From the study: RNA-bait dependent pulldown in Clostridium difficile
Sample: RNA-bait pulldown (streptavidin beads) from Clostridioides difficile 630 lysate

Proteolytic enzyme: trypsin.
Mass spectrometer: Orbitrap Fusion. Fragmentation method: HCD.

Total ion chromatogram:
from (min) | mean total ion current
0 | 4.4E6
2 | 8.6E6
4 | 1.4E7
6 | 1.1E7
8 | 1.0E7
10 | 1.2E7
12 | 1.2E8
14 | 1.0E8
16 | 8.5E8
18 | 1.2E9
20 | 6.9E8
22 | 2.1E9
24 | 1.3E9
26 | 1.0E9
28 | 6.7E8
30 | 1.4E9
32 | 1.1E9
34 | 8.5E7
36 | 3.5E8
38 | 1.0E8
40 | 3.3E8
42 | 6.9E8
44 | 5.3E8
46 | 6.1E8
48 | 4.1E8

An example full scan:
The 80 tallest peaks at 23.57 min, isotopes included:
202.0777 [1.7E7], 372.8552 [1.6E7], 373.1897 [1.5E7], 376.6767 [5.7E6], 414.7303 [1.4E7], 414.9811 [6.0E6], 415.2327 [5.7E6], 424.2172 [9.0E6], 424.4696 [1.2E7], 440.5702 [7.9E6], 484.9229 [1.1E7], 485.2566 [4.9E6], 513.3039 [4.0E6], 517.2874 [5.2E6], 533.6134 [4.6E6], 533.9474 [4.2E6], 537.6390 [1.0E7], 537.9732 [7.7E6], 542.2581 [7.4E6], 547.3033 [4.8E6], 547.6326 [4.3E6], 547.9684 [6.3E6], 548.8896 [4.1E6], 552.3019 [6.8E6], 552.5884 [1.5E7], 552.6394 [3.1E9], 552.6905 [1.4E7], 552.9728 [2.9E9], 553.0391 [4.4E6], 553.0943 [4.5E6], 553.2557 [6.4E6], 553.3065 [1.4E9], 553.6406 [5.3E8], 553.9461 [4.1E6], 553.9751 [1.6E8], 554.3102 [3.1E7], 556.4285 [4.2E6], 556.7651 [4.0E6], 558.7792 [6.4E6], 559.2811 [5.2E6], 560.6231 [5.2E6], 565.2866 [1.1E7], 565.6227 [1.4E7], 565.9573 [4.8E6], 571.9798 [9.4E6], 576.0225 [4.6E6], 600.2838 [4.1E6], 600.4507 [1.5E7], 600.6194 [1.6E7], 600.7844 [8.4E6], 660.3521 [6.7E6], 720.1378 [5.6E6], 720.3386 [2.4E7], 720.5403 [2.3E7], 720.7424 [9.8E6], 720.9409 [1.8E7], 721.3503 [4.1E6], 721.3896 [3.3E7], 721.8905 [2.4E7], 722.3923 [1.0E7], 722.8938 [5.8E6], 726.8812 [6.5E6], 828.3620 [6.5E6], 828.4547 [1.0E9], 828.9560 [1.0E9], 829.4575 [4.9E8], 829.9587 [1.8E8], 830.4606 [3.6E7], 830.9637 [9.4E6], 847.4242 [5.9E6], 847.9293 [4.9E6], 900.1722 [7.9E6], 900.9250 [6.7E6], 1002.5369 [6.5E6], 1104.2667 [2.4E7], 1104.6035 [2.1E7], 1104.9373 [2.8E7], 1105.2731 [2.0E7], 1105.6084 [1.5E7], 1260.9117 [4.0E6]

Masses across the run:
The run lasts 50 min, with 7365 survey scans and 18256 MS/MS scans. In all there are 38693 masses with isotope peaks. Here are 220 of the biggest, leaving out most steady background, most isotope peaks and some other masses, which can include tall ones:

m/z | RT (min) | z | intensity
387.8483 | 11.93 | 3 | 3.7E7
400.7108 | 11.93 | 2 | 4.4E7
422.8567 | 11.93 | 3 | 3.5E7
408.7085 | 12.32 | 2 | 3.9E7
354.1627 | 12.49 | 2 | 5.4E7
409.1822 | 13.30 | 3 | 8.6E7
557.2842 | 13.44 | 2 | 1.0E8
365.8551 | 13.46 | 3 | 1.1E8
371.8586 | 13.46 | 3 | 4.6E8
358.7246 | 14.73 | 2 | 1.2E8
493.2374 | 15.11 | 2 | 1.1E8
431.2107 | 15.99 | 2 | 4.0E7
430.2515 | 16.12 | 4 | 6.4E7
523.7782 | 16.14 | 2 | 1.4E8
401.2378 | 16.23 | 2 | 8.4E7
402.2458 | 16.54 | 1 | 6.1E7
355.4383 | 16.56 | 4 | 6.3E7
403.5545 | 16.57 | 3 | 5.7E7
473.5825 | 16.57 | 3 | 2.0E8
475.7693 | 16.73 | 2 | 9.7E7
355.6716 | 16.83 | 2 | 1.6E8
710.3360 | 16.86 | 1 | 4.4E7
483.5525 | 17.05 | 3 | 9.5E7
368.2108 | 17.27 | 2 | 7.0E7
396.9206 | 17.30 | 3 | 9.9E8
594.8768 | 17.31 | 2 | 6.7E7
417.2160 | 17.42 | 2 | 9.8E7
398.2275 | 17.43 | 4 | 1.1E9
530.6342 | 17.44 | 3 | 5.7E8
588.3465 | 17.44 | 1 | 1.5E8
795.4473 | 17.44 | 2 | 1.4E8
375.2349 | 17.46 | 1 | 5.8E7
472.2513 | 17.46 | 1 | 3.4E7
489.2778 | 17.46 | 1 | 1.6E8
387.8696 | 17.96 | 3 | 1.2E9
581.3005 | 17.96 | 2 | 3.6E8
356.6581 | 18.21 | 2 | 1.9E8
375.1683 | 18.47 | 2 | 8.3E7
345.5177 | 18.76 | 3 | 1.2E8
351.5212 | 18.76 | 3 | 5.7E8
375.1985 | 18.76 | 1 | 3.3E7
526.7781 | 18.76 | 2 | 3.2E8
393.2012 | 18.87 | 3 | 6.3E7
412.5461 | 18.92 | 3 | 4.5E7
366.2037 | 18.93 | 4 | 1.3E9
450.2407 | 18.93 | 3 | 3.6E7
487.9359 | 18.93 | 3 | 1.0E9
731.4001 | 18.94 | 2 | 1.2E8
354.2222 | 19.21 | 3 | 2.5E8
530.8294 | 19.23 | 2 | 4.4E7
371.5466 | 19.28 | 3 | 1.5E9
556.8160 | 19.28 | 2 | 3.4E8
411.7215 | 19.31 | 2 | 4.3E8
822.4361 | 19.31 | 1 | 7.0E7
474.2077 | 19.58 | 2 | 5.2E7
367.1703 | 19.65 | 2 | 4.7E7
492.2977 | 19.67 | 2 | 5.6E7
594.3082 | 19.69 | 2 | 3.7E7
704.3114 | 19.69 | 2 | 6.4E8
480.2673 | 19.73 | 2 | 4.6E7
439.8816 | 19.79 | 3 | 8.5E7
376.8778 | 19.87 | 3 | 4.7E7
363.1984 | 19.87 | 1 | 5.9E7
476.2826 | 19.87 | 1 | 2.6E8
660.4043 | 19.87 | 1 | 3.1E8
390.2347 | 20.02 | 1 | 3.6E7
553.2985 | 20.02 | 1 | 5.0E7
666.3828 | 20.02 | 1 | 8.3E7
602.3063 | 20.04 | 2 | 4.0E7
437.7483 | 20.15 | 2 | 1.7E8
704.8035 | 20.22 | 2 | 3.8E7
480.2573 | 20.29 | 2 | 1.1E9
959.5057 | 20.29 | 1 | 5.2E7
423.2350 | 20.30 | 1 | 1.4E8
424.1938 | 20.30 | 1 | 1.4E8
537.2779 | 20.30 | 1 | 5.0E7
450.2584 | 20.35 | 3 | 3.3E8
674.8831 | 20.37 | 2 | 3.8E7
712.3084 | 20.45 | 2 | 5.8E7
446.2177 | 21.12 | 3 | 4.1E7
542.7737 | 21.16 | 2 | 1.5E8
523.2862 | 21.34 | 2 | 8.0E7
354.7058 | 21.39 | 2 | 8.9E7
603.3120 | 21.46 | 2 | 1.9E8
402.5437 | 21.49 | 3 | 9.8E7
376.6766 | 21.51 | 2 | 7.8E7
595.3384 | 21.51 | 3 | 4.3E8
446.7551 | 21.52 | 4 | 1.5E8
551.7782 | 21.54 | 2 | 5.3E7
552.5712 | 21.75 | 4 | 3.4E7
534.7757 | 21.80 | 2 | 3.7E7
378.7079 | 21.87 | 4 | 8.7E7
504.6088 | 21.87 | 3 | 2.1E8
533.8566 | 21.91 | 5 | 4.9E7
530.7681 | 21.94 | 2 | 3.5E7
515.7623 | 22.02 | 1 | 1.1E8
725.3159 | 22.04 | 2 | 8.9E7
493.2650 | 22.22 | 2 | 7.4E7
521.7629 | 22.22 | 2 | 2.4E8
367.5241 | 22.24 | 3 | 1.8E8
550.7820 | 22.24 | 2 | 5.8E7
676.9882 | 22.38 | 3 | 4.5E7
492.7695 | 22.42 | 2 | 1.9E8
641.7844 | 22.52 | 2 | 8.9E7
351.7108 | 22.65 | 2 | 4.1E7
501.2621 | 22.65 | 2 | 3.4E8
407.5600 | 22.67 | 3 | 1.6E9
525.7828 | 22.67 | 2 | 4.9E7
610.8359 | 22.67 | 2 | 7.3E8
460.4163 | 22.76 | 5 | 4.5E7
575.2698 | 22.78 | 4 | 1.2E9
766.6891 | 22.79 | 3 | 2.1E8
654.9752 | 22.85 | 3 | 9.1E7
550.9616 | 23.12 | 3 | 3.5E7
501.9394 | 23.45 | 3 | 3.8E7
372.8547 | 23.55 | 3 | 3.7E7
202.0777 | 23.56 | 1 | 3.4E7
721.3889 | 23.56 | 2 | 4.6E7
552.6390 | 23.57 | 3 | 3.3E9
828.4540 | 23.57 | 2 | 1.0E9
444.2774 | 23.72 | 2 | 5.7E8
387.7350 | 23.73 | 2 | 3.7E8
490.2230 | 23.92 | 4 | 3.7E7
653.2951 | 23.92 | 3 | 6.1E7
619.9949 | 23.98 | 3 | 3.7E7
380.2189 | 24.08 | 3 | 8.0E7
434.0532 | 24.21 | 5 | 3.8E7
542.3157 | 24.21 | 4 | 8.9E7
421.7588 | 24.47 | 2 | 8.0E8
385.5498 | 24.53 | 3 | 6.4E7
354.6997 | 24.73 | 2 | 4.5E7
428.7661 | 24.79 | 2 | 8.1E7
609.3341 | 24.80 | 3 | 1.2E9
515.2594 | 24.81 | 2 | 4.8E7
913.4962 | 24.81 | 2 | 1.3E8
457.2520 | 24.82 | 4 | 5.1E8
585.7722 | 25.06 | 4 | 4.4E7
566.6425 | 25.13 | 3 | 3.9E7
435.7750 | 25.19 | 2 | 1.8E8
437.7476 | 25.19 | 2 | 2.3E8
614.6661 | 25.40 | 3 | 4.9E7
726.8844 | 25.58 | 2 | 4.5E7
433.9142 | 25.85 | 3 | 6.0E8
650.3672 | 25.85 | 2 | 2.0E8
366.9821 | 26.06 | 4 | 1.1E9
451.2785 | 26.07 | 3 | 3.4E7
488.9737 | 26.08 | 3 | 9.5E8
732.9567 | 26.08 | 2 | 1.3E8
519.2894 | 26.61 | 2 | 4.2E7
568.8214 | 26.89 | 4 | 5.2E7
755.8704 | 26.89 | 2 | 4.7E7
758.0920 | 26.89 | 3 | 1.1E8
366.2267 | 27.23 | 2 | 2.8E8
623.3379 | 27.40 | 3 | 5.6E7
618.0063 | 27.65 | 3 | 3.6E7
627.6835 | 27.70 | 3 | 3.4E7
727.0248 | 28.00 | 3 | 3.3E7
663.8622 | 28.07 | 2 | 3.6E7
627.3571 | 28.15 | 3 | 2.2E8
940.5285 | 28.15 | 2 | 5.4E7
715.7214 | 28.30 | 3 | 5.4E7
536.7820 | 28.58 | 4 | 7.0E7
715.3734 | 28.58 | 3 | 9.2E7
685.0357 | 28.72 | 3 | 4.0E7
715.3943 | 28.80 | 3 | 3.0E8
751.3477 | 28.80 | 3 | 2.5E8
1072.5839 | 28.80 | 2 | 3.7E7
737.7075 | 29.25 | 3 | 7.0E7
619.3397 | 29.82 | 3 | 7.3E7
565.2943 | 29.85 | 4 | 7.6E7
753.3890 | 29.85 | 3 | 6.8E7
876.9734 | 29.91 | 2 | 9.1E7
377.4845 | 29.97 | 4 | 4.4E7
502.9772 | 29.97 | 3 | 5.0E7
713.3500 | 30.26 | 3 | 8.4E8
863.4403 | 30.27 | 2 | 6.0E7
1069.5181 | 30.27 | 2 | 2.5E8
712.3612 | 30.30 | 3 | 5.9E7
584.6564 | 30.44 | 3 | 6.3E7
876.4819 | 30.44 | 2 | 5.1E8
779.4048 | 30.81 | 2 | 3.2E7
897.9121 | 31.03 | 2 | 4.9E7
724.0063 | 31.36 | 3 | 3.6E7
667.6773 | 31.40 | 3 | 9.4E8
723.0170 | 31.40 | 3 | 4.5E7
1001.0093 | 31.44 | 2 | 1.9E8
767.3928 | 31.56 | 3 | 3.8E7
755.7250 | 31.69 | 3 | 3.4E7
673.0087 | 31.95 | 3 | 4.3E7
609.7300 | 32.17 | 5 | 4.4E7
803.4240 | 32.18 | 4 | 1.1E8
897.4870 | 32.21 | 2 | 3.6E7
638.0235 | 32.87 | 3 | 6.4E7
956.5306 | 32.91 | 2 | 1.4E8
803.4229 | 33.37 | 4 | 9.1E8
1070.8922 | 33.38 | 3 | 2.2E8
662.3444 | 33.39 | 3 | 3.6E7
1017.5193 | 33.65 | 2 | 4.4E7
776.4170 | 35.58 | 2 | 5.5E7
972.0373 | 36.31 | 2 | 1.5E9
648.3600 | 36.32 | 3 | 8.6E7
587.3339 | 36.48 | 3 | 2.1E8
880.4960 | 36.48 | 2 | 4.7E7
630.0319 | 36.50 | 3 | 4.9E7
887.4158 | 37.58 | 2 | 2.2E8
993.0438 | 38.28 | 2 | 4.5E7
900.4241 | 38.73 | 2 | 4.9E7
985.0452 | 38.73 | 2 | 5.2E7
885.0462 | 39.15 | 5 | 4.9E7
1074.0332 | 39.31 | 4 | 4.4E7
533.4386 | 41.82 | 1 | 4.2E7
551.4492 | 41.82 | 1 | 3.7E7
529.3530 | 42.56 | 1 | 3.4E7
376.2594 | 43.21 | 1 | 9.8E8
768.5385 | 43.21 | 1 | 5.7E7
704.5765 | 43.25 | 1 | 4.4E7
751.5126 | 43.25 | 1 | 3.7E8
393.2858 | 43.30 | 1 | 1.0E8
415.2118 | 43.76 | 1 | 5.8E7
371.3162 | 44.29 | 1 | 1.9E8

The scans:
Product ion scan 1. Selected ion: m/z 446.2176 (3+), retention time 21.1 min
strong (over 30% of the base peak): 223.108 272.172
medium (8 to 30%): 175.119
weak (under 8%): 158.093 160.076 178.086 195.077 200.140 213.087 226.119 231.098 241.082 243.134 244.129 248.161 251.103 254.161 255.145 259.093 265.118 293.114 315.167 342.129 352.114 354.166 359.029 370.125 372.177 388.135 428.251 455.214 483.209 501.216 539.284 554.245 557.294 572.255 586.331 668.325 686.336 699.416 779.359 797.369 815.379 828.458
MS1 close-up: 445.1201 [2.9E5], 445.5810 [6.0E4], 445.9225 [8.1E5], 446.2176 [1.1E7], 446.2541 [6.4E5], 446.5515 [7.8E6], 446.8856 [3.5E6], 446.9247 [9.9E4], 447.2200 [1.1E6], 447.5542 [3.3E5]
Matched peaks:
175.119,y1+ +R
272.172,y2+ +P
586.331,y5+ +AKD
699.416,y6+ +L
828.458,y7+ +E
251.103,b2+ +SY
158.093,y1-NH3+
254.161,y2-H2O+
255.145,y2-NH3+
223.108,a2+
200.140,int. AK
213.087,int. DP
231.098,int. EE-CO
241.082,int. EE-H2O
243.134,int. EL
244.129,int. KD
259.093,int. EE
265.118,int. YE-CO
293.114,int. YE
315.167,int. AKD
354.166,int. EEL-H2O
370.125,int. EEE-H2O
372.177,int. EEL
388.135,int. EEE
428.251,int. LAKD
501.216,int. EEEL
Rank 1: SYEEELAKDPR
Certainty: 99%

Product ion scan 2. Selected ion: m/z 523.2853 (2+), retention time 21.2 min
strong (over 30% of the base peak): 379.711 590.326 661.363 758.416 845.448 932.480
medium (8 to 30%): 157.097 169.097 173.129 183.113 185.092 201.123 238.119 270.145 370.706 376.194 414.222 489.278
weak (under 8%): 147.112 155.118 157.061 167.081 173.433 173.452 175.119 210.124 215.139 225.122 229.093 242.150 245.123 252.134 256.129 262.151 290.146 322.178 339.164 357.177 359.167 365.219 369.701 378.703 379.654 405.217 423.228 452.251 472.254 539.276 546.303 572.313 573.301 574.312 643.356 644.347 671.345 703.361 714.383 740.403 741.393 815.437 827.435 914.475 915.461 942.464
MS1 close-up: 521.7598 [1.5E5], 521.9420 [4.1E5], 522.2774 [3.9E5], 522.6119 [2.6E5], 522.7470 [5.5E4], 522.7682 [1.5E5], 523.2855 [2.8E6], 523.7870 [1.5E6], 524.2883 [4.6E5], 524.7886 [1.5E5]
Matched peaks:
175.119,y1+ +R
262.151,y2+ +S
376.194,y3+ +N
489.278,y4+ +L
590.326,y5+ +T
661.363,y6+ +A
758.416,y7+ +P
379.711,y7++
845.448,y8+ +S
423.228,y8++
932.480,y9+ +S
201.123,b2+ +LS
245.123,y2-NH3+
359.167,y3-NH3+
472.254,y4-NH3+
572.313,y5-H2O+
573.301,y5-NH3+
643.356,y6-H2O+
322.178,y6-H2O++
740.403,y7-H2O+
741.393,y7-NH3+
370.706,y7-H2O++
827.435,y8-H2O+
414.222,y8-H2O++
914.475,y9-H2O+
915.461,y9-NH3+
183.113,b2-H2O+
270.145,b3-H2O+
173.129,a2+
157.097,int. SP-CO
167.081,int. SP-H2O
169.097,int. PA
185.092,int. SP
215.139,int. TL
238.119,int. SPA-H2O
256.129,int. SPA
357.177,int. SPAT
Rank 1: LSSPATLNSR
Certainty: 99%

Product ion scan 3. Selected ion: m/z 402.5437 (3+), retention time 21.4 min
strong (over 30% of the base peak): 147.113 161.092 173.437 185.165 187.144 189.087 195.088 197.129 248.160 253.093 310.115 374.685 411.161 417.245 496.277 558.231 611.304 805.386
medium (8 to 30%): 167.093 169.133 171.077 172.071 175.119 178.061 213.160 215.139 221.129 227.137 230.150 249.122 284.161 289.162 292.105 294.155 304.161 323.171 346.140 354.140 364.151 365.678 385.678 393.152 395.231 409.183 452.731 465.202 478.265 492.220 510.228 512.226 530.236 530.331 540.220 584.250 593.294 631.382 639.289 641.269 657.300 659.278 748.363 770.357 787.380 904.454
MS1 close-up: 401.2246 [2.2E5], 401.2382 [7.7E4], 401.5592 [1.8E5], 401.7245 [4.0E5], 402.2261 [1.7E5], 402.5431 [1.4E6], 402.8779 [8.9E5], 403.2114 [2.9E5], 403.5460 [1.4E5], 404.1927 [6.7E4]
Matched peaks:
147.113,y1+ +K
248.160,y2+ +T
395.231,y3+ +F
496.277,y4+ +T
611.304,y5+ +D
748.363,y6+ +H
374.685,y6++
805.386,y7+ +G
904.454,y8+ +V
452.731,y8++
189.087,b2+ +ST
230.150,y2-H2O+
478.265,y4-H2O+
593.294,y5-H2O+
365.678,y6-H2O++
787.380,y7-H2O+
171.077,b2-H2O+
284.161,b3-H2O+
289.162,b6-H2O++
161.092,a2+
167.093,int. GH-CO
185.165,int. LV-CO
187.144,int. TL-CO
195.088,int. GH
197.129,int. TL-H2O
213.160,int. LV
215.139,int. TL
221.129,int. TF-CO
249.122,int. TF
253.093,int. HD
294.155,int. VGH
310.115,int. GHD
346.140,int. DTF-H2O
354.140,int. HDT
364.151,int. DTF
409.183,int. VGHD
411.161,int. GHDT
Rank 1: STLVGHDTFTK
Certainty: 99%

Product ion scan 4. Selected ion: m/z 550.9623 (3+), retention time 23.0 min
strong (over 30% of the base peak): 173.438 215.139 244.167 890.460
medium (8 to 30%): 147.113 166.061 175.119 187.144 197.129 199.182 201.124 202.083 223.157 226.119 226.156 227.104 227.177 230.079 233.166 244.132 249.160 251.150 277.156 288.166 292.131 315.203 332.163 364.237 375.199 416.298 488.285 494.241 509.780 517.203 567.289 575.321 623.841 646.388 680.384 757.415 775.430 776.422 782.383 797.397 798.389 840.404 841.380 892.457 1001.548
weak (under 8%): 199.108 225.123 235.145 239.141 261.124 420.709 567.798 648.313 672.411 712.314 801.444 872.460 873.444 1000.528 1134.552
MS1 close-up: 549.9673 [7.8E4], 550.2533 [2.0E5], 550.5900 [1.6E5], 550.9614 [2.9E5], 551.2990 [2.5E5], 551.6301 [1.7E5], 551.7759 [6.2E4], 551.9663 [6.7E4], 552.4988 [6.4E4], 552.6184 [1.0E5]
Matched peaks:
175.119,y1+ +R
416.298,y3+ +KI
646.388,y5+ +TE
775.430,y6+ +E
890.460,y7+ +D
509.780,y8++ +K
567.289,y9++ +D
623.841,y10++ +L
680.384,y11++ +L
292.131,b3+ +GAY
757.415,y6-H2O+
494.241,b9-H2O++
Rank 1: GAYLLDKDETEKIR
Certainty: 99%

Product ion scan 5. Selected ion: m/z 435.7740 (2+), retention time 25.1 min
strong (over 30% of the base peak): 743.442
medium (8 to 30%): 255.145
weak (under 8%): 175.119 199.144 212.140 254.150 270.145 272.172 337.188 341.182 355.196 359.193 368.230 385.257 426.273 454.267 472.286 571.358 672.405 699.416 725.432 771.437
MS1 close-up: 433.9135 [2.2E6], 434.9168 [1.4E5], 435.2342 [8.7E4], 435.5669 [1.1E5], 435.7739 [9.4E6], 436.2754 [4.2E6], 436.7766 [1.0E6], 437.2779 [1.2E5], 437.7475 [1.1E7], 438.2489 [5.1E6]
Matched peaks:
175.119,y1+ +R
272.172,y2+ +P
385.257,y3+ +L
472.286,y4+ +S
571.358,y5+ +V
255.145,y2-NH3+
368.230,y3-NH3+
Rank 1: LVSVSLPR
Certainty: 99%

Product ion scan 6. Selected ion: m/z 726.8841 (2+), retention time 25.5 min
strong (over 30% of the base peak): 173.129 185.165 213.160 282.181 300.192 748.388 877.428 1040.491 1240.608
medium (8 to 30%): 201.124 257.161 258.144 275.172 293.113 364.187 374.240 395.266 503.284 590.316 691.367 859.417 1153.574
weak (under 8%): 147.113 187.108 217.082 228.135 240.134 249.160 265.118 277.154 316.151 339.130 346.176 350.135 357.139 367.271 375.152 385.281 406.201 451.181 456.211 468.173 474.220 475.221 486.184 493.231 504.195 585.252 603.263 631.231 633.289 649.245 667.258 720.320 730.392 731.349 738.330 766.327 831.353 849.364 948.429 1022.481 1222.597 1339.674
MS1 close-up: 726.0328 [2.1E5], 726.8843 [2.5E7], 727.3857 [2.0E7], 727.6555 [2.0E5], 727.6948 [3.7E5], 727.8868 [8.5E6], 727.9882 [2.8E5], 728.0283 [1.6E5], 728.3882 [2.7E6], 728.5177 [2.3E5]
Matched peaks:
147.113,y1+ +K
275.172,y2+ +Q
374.240,y3+ +V
503.284,y4+ +E
590.316,y5+ +S
691.367,y6+ +T
748.388,y7+ +G
877.428,y8+ +E
1040.491,y9+ +Y
1153.574,y10+ +I
1240.608,y11+ +S
1339.674,y12+ +V
213.160,b2+ +IV
300.192,b3+ +S
257.161,y2-H2O+
258.144,y2-NH3+
859.417,y8-H2O+
1022.481,y9-H2O+
1222.597,y11-H2O+
282.181,b3-H2O+
395.266,b4-H2O+
185.165,a2+
173.129,int. SI-CO
187.108,int. VS
201.124,int. SI
217.082,int. SE
228.135,int. VQ
249.160,int. IY-CO
265.118,int. YE-CO
277.154,int. IY
293.113,int. YE
316.151,int. SEV
346.176,int. SIY-H2O
350.135,int. YEG
364.187,int. SIY
375.152,int. EGTS
406.201,int. IYE
451.181,int. YEGT
493.231,int. SIYE
Rank 1: IVSIYEGTSEVQK
Certainty: 99%

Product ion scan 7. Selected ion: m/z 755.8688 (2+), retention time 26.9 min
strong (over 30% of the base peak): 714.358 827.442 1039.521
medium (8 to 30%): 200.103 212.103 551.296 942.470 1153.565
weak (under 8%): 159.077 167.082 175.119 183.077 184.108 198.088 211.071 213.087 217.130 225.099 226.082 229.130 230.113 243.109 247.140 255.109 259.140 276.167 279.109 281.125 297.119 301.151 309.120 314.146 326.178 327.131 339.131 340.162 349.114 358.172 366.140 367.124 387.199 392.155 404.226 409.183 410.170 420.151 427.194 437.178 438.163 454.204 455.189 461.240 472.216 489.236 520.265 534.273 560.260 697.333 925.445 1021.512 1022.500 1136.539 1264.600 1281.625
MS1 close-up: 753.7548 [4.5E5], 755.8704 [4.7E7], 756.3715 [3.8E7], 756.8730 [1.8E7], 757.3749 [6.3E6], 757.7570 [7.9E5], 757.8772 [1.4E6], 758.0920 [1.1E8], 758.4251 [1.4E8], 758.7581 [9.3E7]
Matched peaks:
175.119,y1+ +R
276.167,y2+ +T
404.226,y3+ +Q
551.296,y4+ +F
714.358,y5+ +Y
827.442,y6+ +I
942.470,y7+ +D
1039.521,y8+ +P
520.265,y8++
1153.565,y9+ +N
1281.625,y10+ +Q
159.077,b2+ +GT
230.113,b3+ +A
358.172,b4+ +Q
472.216,b5+ +N
259.140,y2-NH3+
387.199,y3-NH3+
534.273,y4-NH3+
697.333,y5-NH3+
925.445,y7-NH3+
1021.512,y8-H2O+
1022.500,y8-NH3+
1136.539,y9-NH3+
1264.600,y10-NH3+
212.103,b3-H2O+
340.162,b4-H2O+
454.204,b5-H2O+
455.189,b5-NH3+
200.103,int. AQ
213.087,int. PD
243.109,int. QN
301.151,int. TAQ
314.146,int. AQN
327.131,int. NPD
489.236,int. PDIY
Rank 1: GTAQNPDIYFQTR
Certainty: 99%

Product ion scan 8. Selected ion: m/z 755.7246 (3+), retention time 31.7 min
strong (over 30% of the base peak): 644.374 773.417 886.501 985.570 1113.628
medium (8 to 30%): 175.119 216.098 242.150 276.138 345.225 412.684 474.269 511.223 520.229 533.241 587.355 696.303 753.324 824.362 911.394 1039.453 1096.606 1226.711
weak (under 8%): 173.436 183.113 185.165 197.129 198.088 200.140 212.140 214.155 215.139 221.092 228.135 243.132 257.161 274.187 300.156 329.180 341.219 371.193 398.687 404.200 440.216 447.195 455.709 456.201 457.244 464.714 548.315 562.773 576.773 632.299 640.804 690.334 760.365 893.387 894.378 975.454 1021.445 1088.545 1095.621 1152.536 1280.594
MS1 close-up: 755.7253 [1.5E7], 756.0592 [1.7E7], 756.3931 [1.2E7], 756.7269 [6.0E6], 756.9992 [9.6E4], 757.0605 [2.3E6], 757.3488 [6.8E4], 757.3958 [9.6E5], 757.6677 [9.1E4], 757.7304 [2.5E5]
Matched peaks:
175.119,y1+ +R
274.187,y2+ +V
345.225,y3+ +A
474.269,y4+ +E
587.355,y5+ +L
644.374,y6+ +G
773.417,y7+ +E
886.501,y8+ +L
985.570,y9+ +V
1113.628,y10+ +Q
1226.711,y11+ +I
276.138,b2+ +M(+15.99)K
404.200,b3+ +Q
533.241,b4+ +E
696.303,b5+ +Y
753.324,b6+ +G
824.362,b7+ +A
412.684,b7++
911.394,b8+ +S
456.201,b8++
1039.453,b9+ +Q
520.229,b9++
1152.536,b10+ +I
576.773,b10++
1280.594,b11+ +Q
640.804,b11++
690.334,b12++ +V
257.161,y2-NH3+
457.244,y4-NH3+
1095.621,y10-H2O+
1096.606,y10-NH3+
548.315,y10-H2O++
212.140,b2-CH4SO+
760.365,b7-CH4SO+
893.387,b8-H2O+
447.195,b8-H2O++
975.454,b9-CH4SO+
1021.445,b9-H2O+
511.223,b9-H2O++
1088.545,b10-CH4SO+
198.088,int. SQ-H2O
200.140,int. QV-CO
214.155,int. QI-CO
216.098,int. SQ
221.092,int. YG
228.135,int. QV
242.150,int. QI
300.156,int. LEG
329.180,int. SQI
341.219,int. IQV
371.193,int. GLEA
Rank 1: M(+15.99)KQEYGASQIQVLEGLEAVR
Certainty: 99%

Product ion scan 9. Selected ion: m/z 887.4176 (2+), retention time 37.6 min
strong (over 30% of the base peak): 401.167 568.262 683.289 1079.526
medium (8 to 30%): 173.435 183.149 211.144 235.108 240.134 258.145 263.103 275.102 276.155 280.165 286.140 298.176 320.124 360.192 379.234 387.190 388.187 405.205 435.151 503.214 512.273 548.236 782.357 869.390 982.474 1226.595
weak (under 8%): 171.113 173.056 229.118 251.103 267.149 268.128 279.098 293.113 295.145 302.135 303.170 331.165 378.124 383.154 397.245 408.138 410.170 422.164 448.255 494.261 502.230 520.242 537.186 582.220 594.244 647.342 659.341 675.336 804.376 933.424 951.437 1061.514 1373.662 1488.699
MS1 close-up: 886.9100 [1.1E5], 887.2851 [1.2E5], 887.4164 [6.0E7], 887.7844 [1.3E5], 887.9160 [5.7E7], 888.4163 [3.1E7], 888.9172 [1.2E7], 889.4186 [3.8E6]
Matched peaks:
276.155,y2+ +EK
568.262,y4+ +YE
683.289,y5+ +D
782.357,y6+ +V
869.390,y7+ +S
982.474,y8+ +L
1079.526,y9+ +P
1226.595,y10+ +F
1373.662,y11+ +F
1488.699,y12+ +D
173.056,b2+ +DG
286.140,b3+ +I
401.167,b4+ +D
548.236,b5+ +F
387.190,y3-H2O+
1061.514,y9-H2O+
268.128,b3-H2O+
383.154,b4-H2O+
258.145,a3+
520.242,a5+
171.113,int. GI
183.149,int. PL-CO
211.144,int. PL
229.118,int. ID
235.108,int. DF-CO
251.103,int. DY-CO
263.103,int. DF
267.149,int. FF-CO
275.102,int. YE-H2O
279.098,int. DY
280.165,int. PLS-H2O
293.113,int. YE
295.145,int. FF
298.176,int. PLS
302.135,int. SVD
397.245,int. PLSV
408.138,int. DYE
410.170,int. DFF
512.273,int. PLSVD
537.186,int. DYEE
675.336,int. PLSVDY
Rank 1: DGIDFFPLSVDYEEK
Certainty: 99%

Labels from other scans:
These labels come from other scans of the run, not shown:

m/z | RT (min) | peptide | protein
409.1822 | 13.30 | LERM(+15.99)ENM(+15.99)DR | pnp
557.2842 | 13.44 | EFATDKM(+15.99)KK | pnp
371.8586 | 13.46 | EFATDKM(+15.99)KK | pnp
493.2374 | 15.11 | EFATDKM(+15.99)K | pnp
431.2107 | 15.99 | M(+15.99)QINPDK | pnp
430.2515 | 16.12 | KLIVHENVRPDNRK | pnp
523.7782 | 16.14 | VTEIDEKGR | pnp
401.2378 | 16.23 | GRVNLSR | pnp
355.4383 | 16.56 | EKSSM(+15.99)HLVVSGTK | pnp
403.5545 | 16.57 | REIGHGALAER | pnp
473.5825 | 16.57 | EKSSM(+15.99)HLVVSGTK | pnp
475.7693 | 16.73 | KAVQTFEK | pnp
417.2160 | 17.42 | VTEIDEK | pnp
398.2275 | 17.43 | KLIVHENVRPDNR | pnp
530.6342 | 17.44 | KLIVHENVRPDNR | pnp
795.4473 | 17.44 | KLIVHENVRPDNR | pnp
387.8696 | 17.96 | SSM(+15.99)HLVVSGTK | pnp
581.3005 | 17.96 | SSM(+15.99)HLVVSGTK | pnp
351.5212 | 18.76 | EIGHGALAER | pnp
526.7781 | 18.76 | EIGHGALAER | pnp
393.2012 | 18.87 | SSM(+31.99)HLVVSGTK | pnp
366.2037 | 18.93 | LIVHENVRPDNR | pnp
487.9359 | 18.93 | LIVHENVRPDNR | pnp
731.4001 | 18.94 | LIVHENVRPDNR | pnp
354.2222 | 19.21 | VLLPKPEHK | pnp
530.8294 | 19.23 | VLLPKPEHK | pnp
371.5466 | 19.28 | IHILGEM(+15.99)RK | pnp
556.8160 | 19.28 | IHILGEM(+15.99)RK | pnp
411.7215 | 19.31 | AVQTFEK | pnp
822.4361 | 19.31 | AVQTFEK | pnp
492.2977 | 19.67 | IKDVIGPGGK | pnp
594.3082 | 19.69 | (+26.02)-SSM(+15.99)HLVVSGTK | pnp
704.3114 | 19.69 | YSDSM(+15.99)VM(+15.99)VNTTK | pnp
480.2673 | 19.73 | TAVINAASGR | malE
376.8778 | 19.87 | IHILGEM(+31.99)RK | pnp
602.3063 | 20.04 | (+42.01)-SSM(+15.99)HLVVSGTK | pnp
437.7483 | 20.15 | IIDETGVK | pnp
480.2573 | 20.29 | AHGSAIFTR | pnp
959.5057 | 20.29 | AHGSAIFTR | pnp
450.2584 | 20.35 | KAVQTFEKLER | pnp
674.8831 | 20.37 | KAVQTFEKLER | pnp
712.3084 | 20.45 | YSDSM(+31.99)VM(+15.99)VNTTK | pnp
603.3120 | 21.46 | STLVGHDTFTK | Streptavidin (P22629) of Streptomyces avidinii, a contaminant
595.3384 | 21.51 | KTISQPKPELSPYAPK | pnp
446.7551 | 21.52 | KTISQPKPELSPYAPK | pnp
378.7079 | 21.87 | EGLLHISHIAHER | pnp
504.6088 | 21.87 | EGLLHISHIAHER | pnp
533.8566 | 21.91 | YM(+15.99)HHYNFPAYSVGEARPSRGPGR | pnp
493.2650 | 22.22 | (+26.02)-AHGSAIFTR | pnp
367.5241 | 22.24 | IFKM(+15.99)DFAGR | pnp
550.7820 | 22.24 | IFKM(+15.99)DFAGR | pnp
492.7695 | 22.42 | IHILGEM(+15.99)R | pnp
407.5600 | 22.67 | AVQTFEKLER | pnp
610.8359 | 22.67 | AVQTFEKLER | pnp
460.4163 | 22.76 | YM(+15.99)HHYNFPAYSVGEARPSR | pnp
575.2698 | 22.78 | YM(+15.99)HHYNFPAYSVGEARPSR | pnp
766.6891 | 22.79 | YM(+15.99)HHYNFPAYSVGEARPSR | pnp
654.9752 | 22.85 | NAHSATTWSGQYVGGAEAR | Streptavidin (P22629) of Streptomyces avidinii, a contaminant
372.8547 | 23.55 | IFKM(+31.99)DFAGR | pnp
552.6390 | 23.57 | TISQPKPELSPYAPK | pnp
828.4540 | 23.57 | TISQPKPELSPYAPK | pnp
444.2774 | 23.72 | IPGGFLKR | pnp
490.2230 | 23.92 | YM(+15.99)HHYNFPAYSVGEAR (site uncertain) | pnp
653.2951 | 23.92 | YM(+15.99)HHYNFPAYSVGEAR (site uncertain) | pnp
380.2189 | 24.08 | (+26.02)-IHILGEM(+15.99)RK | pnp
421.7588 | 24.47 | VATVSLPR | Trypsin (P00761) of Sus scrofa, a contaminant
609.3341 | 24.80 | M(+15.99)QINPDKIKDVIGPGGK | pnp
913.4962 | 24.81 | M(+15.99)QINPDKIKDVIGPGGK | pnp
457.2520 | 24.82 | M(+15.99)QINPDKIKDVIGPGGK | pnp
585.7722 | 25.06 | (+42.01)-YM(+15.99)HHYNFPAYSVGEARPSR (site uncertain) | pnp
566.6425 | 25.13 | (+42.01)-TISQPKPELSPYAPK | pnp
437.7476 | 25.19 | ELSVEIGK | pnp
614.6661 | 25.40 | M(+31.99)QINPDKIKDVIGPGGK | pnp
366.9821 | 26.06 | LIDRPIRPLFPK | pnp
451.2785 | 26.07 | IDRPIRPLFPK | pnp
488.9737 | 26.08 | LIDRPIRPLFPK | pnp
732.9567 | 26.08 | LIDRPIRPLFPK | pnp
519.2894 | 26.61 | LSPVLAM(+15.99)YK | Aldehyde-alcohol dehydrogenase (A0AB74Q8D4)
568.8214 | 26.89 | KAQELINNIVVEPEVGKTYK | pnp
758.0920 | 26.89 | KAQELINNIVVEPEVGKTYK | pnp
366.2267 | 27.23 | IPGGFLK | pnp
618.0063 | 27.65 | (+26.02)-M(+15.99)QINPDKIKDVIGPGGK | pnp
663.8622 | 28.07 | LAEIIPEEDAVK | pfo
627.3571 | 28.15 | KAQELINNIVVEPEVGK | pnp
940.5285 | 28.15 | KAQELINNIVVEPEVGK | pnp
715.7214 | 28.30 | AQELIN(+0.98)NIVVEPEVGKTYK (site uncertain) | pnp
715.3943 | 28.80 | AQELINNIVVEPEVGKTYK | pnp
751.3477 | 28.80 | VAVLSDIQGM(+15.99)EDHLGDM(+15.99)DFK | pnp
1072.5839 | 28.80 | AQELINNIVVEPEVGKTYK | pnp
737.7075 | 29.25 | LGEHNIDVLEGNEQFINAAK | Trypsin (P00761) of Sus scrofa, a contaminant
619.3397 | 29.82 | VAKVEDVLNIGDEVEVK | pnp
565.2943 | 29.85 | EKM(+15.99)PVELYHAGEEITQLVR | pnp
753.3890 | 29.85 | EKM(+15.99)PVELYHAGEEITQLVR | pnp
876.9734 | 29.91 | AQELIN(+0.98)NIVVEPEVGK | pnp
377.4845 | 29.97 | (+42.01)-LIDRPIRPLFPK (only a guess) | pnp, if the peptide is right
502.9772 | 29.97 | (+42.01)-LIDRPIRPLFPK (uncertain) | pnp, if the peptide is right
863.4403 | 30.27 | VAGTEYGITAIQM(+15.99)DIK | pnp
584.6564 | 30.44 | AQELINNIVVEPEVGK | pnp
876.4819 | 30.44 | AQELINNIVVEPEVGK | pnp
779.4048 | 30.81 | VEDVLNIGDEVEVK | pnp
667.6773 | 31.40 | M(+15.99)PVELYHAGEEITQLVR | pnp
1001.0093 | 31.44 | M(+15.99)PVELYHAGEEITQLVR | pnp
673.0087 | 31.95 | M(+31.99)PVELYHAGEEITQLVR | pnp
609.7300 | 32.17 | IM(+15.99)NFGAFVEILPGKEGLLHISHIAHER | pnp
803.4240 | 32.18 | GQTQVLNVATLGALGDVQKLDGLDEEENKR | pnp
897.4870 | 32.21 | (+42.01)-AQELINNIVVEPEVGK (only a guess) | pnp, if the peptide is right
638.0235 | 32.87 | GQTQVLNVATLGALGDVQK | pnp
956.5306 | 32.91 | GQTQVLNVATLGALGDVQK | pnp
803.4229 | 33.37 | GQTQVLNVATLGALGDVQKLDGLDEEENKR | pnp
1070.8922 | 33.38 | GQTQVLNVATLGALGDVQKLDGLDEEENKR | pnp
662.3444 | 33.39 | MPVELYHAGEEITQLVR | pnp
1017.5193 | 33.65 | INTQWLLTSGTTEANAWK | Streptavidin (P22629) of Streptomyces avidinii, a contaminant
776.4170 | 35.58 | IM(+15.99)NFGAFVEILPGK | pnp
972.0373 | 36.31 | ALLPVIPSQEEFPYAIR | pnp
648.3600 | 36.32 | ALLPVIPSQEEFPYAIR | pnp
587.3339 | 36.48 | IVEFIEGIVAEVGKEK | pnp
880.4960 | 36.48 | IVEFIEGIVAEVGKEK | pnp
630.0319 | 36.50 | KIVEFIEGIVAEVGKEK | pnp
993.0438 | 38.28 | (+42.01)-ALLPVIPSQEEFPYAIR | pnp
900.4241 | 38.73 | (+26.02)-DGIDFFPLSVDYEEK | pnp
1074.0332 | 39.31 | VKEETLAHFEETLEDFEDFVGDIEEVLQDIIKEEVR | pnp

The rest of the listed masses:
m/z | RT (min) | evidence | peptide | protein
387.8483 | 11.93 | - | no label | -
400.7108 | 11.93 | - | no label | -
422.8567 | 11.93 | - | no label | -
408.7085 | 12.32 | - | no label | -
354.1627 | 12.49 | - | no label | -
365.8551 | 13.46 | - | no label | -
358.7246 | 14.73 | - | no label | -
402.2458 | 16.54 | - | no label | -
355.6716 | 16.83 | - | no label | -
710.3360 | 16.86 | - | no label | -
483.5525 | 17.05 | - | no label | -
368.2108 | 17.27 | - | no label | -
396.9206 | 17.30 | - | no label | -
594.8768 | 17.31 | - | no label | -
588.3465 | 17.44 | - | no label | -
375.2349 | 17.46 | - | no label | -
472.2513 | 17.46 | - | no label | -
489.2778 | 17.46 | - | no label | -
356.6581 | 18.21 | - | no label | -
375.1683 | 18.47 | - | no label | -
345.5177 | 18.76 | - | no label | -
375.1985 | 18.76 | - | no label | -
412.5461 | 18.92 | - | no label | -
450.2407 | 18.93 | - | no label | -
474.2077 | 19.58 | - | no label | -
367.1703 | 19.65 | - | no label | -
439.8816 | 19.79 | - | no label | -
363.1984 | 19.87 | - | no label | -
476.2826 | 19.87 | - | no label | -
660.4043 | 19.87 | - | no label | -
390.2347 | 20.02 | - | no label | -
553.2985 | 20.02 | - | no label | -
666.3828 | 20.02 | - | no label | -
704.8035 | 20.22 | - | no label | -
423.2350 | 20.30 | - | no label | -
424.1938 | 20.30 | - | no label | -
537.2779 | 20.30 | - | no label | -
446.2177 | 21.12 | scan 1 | SYEEELAKDPR | malE
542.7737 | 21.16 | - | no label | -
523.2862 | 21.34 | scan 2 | LSSPATLNSR | Trypsin (P00761) of Sus scrofa, a contaminant
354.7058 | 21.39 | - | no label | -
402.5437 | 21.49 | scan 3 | STLVGHDTFTK | Streptavidin (P22629) of Streptomyces avidinii, a contaminant
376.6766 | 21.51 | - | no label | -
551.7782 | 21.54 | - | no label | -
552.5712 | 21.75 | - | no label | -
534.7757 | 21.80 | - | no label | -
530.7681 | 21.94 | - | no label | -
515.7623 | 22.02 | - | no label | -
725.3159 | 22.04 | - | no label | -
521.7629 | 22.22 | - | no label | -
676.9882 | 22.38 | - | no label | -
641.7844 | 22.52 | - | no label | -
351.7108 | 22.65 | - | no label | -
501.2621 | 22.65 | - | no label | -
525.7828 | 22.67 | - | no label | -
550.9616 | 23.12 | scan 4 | GAYLLDKDETEKIR | Aldehyde-alcohol dehydrogenase (A0AB74Q8D4)
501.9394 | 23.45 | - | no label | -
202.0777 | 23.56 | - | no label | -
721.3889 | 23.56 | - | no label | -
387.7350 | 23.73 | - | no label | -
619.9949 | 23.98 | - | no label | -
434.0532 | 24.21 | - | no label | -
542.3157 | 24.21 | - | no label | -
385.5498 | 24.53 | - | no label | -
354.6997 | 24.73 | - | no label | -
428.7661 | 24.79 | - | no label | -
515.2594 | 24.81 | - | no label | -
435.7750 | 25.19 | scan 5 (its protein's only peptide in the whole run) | LVSVSLPR | rplE (rests on one peptide)
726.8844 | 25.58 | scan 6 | IVSIYEGTSEVQK | acdB
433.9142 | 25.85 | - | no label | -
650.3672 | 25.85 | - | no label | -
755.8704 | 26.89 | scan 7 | GTAQNPDIYFQTR | pfo
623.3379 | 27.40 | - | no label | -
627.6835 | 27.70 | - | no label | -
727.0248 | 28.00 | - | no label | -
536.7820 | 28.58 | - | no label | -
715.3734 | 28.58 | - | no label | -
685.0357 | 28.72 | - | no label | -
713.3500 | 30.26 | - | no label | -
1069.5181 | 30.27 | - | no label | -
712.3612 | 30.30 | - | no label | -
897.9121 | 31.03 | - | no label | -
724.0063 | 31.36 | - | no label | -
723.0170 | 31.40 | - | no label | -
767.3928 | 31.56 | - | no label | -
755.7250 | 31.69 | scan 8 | M(+15.99)KQEYGASQIQVLEGLEAVR | gyrB
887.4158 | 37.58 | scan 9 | DGIDFFPLSVDYEEK | pnp
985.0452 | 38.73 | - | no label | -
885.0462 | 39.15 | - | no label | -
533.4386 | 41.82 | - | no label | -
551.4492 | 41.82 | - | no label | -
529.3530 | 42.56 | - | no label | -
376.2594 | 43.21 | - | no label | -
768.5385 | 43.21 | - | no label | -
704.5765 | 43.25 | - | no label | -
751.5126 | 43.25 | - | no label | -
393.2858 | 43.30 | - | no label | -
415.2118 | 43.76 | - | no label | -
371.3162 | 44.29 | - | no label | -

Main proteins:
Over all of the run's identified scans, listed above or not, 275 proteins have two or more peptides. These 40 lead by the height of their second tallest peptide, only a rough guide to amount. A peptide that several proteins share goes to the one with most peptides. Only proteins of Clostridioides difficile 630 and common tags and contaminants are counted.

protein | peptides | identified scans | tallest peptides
Polyribonucleotide nucleotidyltransferase (pnp, Q18BI4) | 115 | 756 | 3.3E9 1.6E9 1.5E9
Streptavidin (P22629, Streptomyces avidinii), a common contaminant | 7 | 61 | 1.9E8 9.1E7 4.4E7
Trypsin (P00761, Sus scrofa), a common contaminant | 6 | 24 | 8.0E8 8.0E7 7.0E7
Maltose/maltodextrin-binding periplasmic protein (malE, P0AEX9, Escherichia coli) | 33 | 56 | 4.6E7 4.1E7 1.4E7
Pyruvate:ferredoxin oxidoreductase (pfo, Q183B6) | 71 | 141 | 4.7E7 3.6E7 3.1E7
Aldehyde-alcohol dehydrogenase (adhE_1, A0AB74Q8D4) | 75 | 149 | 4.2E7 3.5E7 3.0E7
Acyl-CoA dehydrogenase, short-chain specific (acdB, Q188I5) | 29 | 58 | 4.5E7 2.9E7 2.9E7
Lon protease (lon, Q180E4) | 57 | 110 | 3.0E7 2.7E7 1.8E7
Threonine--tRNA ligase (thrS, Q189B8) | 55 | 105 | 2.6E7 1.7E7 1.3E7
DNA gyrase subunit B (gyrB, Q18C89) | 47 | 89 | 3.4E7 1.7E7 1.7E7
Chaperone protein DnaK (dnaK, Q182E8) | 51 | 87 | 2.4E7 1.7E7 1.2E7
Alpha-subunit of electron transfer flavoprotein (etfA1, Q188I8) | 20 | 30 | 2.5E7 1.4E7 1.4E7
Keratin, type II cytoskeletal 1 (KRT1, P04264, Homo sapiens), a common contaminant | 42 | 56 | 1.5E7 1.3E7 1.3E7
Glycosyltransferase (CD630_02400, Q18CX6) | 34 | 53 | 1.4E7 1.3E7 6.4E6
Tetracycline resistance protein Tn5397 (tetM, Q188V1) | 28 | 39 | 1.4E7 1.3E7 9.8E6
Elongation factor 4 (lepA, Q182F4) | 38 | 55 | 1.1E7 9.9E6 8.7E6
Cell shape-determining protein MreB (mreB2, Q18B05) | 26 | 33 | 1.5E7 9.5E6 6.1E6
Heat shock protein 90 (Heat shock protein HtpG)(High temperature protein G) (htpG, Q18D10) | 38 | 58 | 9.5E6 9.4E6 9.1E6
Electron transfer flavoprotein small subunit (etfB1, Q188I4) | 15 | 24 | 9.9E6 9.4E6 8.5E6
Keratin, type I cytoskeletal 9 (KRT9, P35527, Homo sapiens), a common contaminant | 26 | 33 | 9.6E6 9.2E6 7.0E6
Cell wall binding protein cwp2 (cwp2, Q183M5) | 49 | 67 | 1.2E7 8.9E6 8.1E6
Elongation factor Tu (tuf1, Q18CE4) | 22 | 35 | 1.1E7 8.7E6 7.2E6
Ferredoxin/flavodoxin oxidoreductase,alpha subunit (CD630_01160, Q18CK8) | 15 | 23 | 1.4E7 8.5E6 4.6E6
D-2-hydroxyacid dehydrogenase (NAD(+)) (ldhA, Q5U922) | 16 | 23 | 1.0E7 8.3E6 7.0E6
Elongation factor G (fusA, Q18CF4) | 38 | 53 | 7.6E6 7.2E6 5.7E6
Keratin, type II cytoskeletal 2 epidermal (KRT2, P35908, Homo sapiens), a common contaminant | 33 | 44 | 9.0E6 7.0E6 5.8E6
Class III stress response-related ATPase, AAA+ superfamily (clpC, Q18CA9) | 68 | 98 | 7.9E6 6.8E6 6.7E6
Proline--tRNA ligase 2 (proS2, Q18CD7) | 28 | 41 | 8.8E6 6.5E6 5.5E6
Protein translocase subunit SecA 2 (secA2, Q183M9) | 59 | 89 | 8.6E6 6.4E6 5.1E6
Keratin, type I cytoskeletal 10 (KRT10, P13645, Homo sapiens), a common contaminant | 23 | 32 | 7.9E7 6.0E6 6.0E6
Transcription termination factor Rho (rho, Q180Y6) | 34 | 44 | 5.9E6 5.7E6 5.0E6
Translation initiation factor IF-2 (infB, Q18BH4) | 26 | 47 | 1.4E7 5.6E6 5.4E6
Ribonuclease R (rnr, Q185A2) | 41 | 53 | 5.3E6 4.7E6 4.6E6
DNA gyrase subunit A (gyrA, Q18C90) | 47 | 55 | 6.0E6 4.5E6 3.7E6
Endonuclease MutS2 (mutS2, Q189Q3) | 44 | 53 | 5.8E6 4.2E6 3.6E6
3-hydroxyacyl-[acyl-carrier-protein] dehydratase FabZ (fabZ, Q18CL9) | 8 | 12 | 4.4E6 4.0E6 1.2E6
ATP-dependent DNA helicase PcrA (pcrA, Q18D66) | 42 | 52 | 5.3E6 3.7E6 3.2E6
Oxidoreductase (CD630_16230, Q186H7) | 22 | 28 | 3.8E6 3.6E6 3.5E6
DNA mismatch repair protein MutL (mutL, Q187T7) | 19 | 23 | 5.0E6 3.5E6 2.9E6
ABC-type transport system, ATP-binding protein (CD630_20680, Q188D7) | 14 | 22 | 4.1E6 3.5E6 1.8E6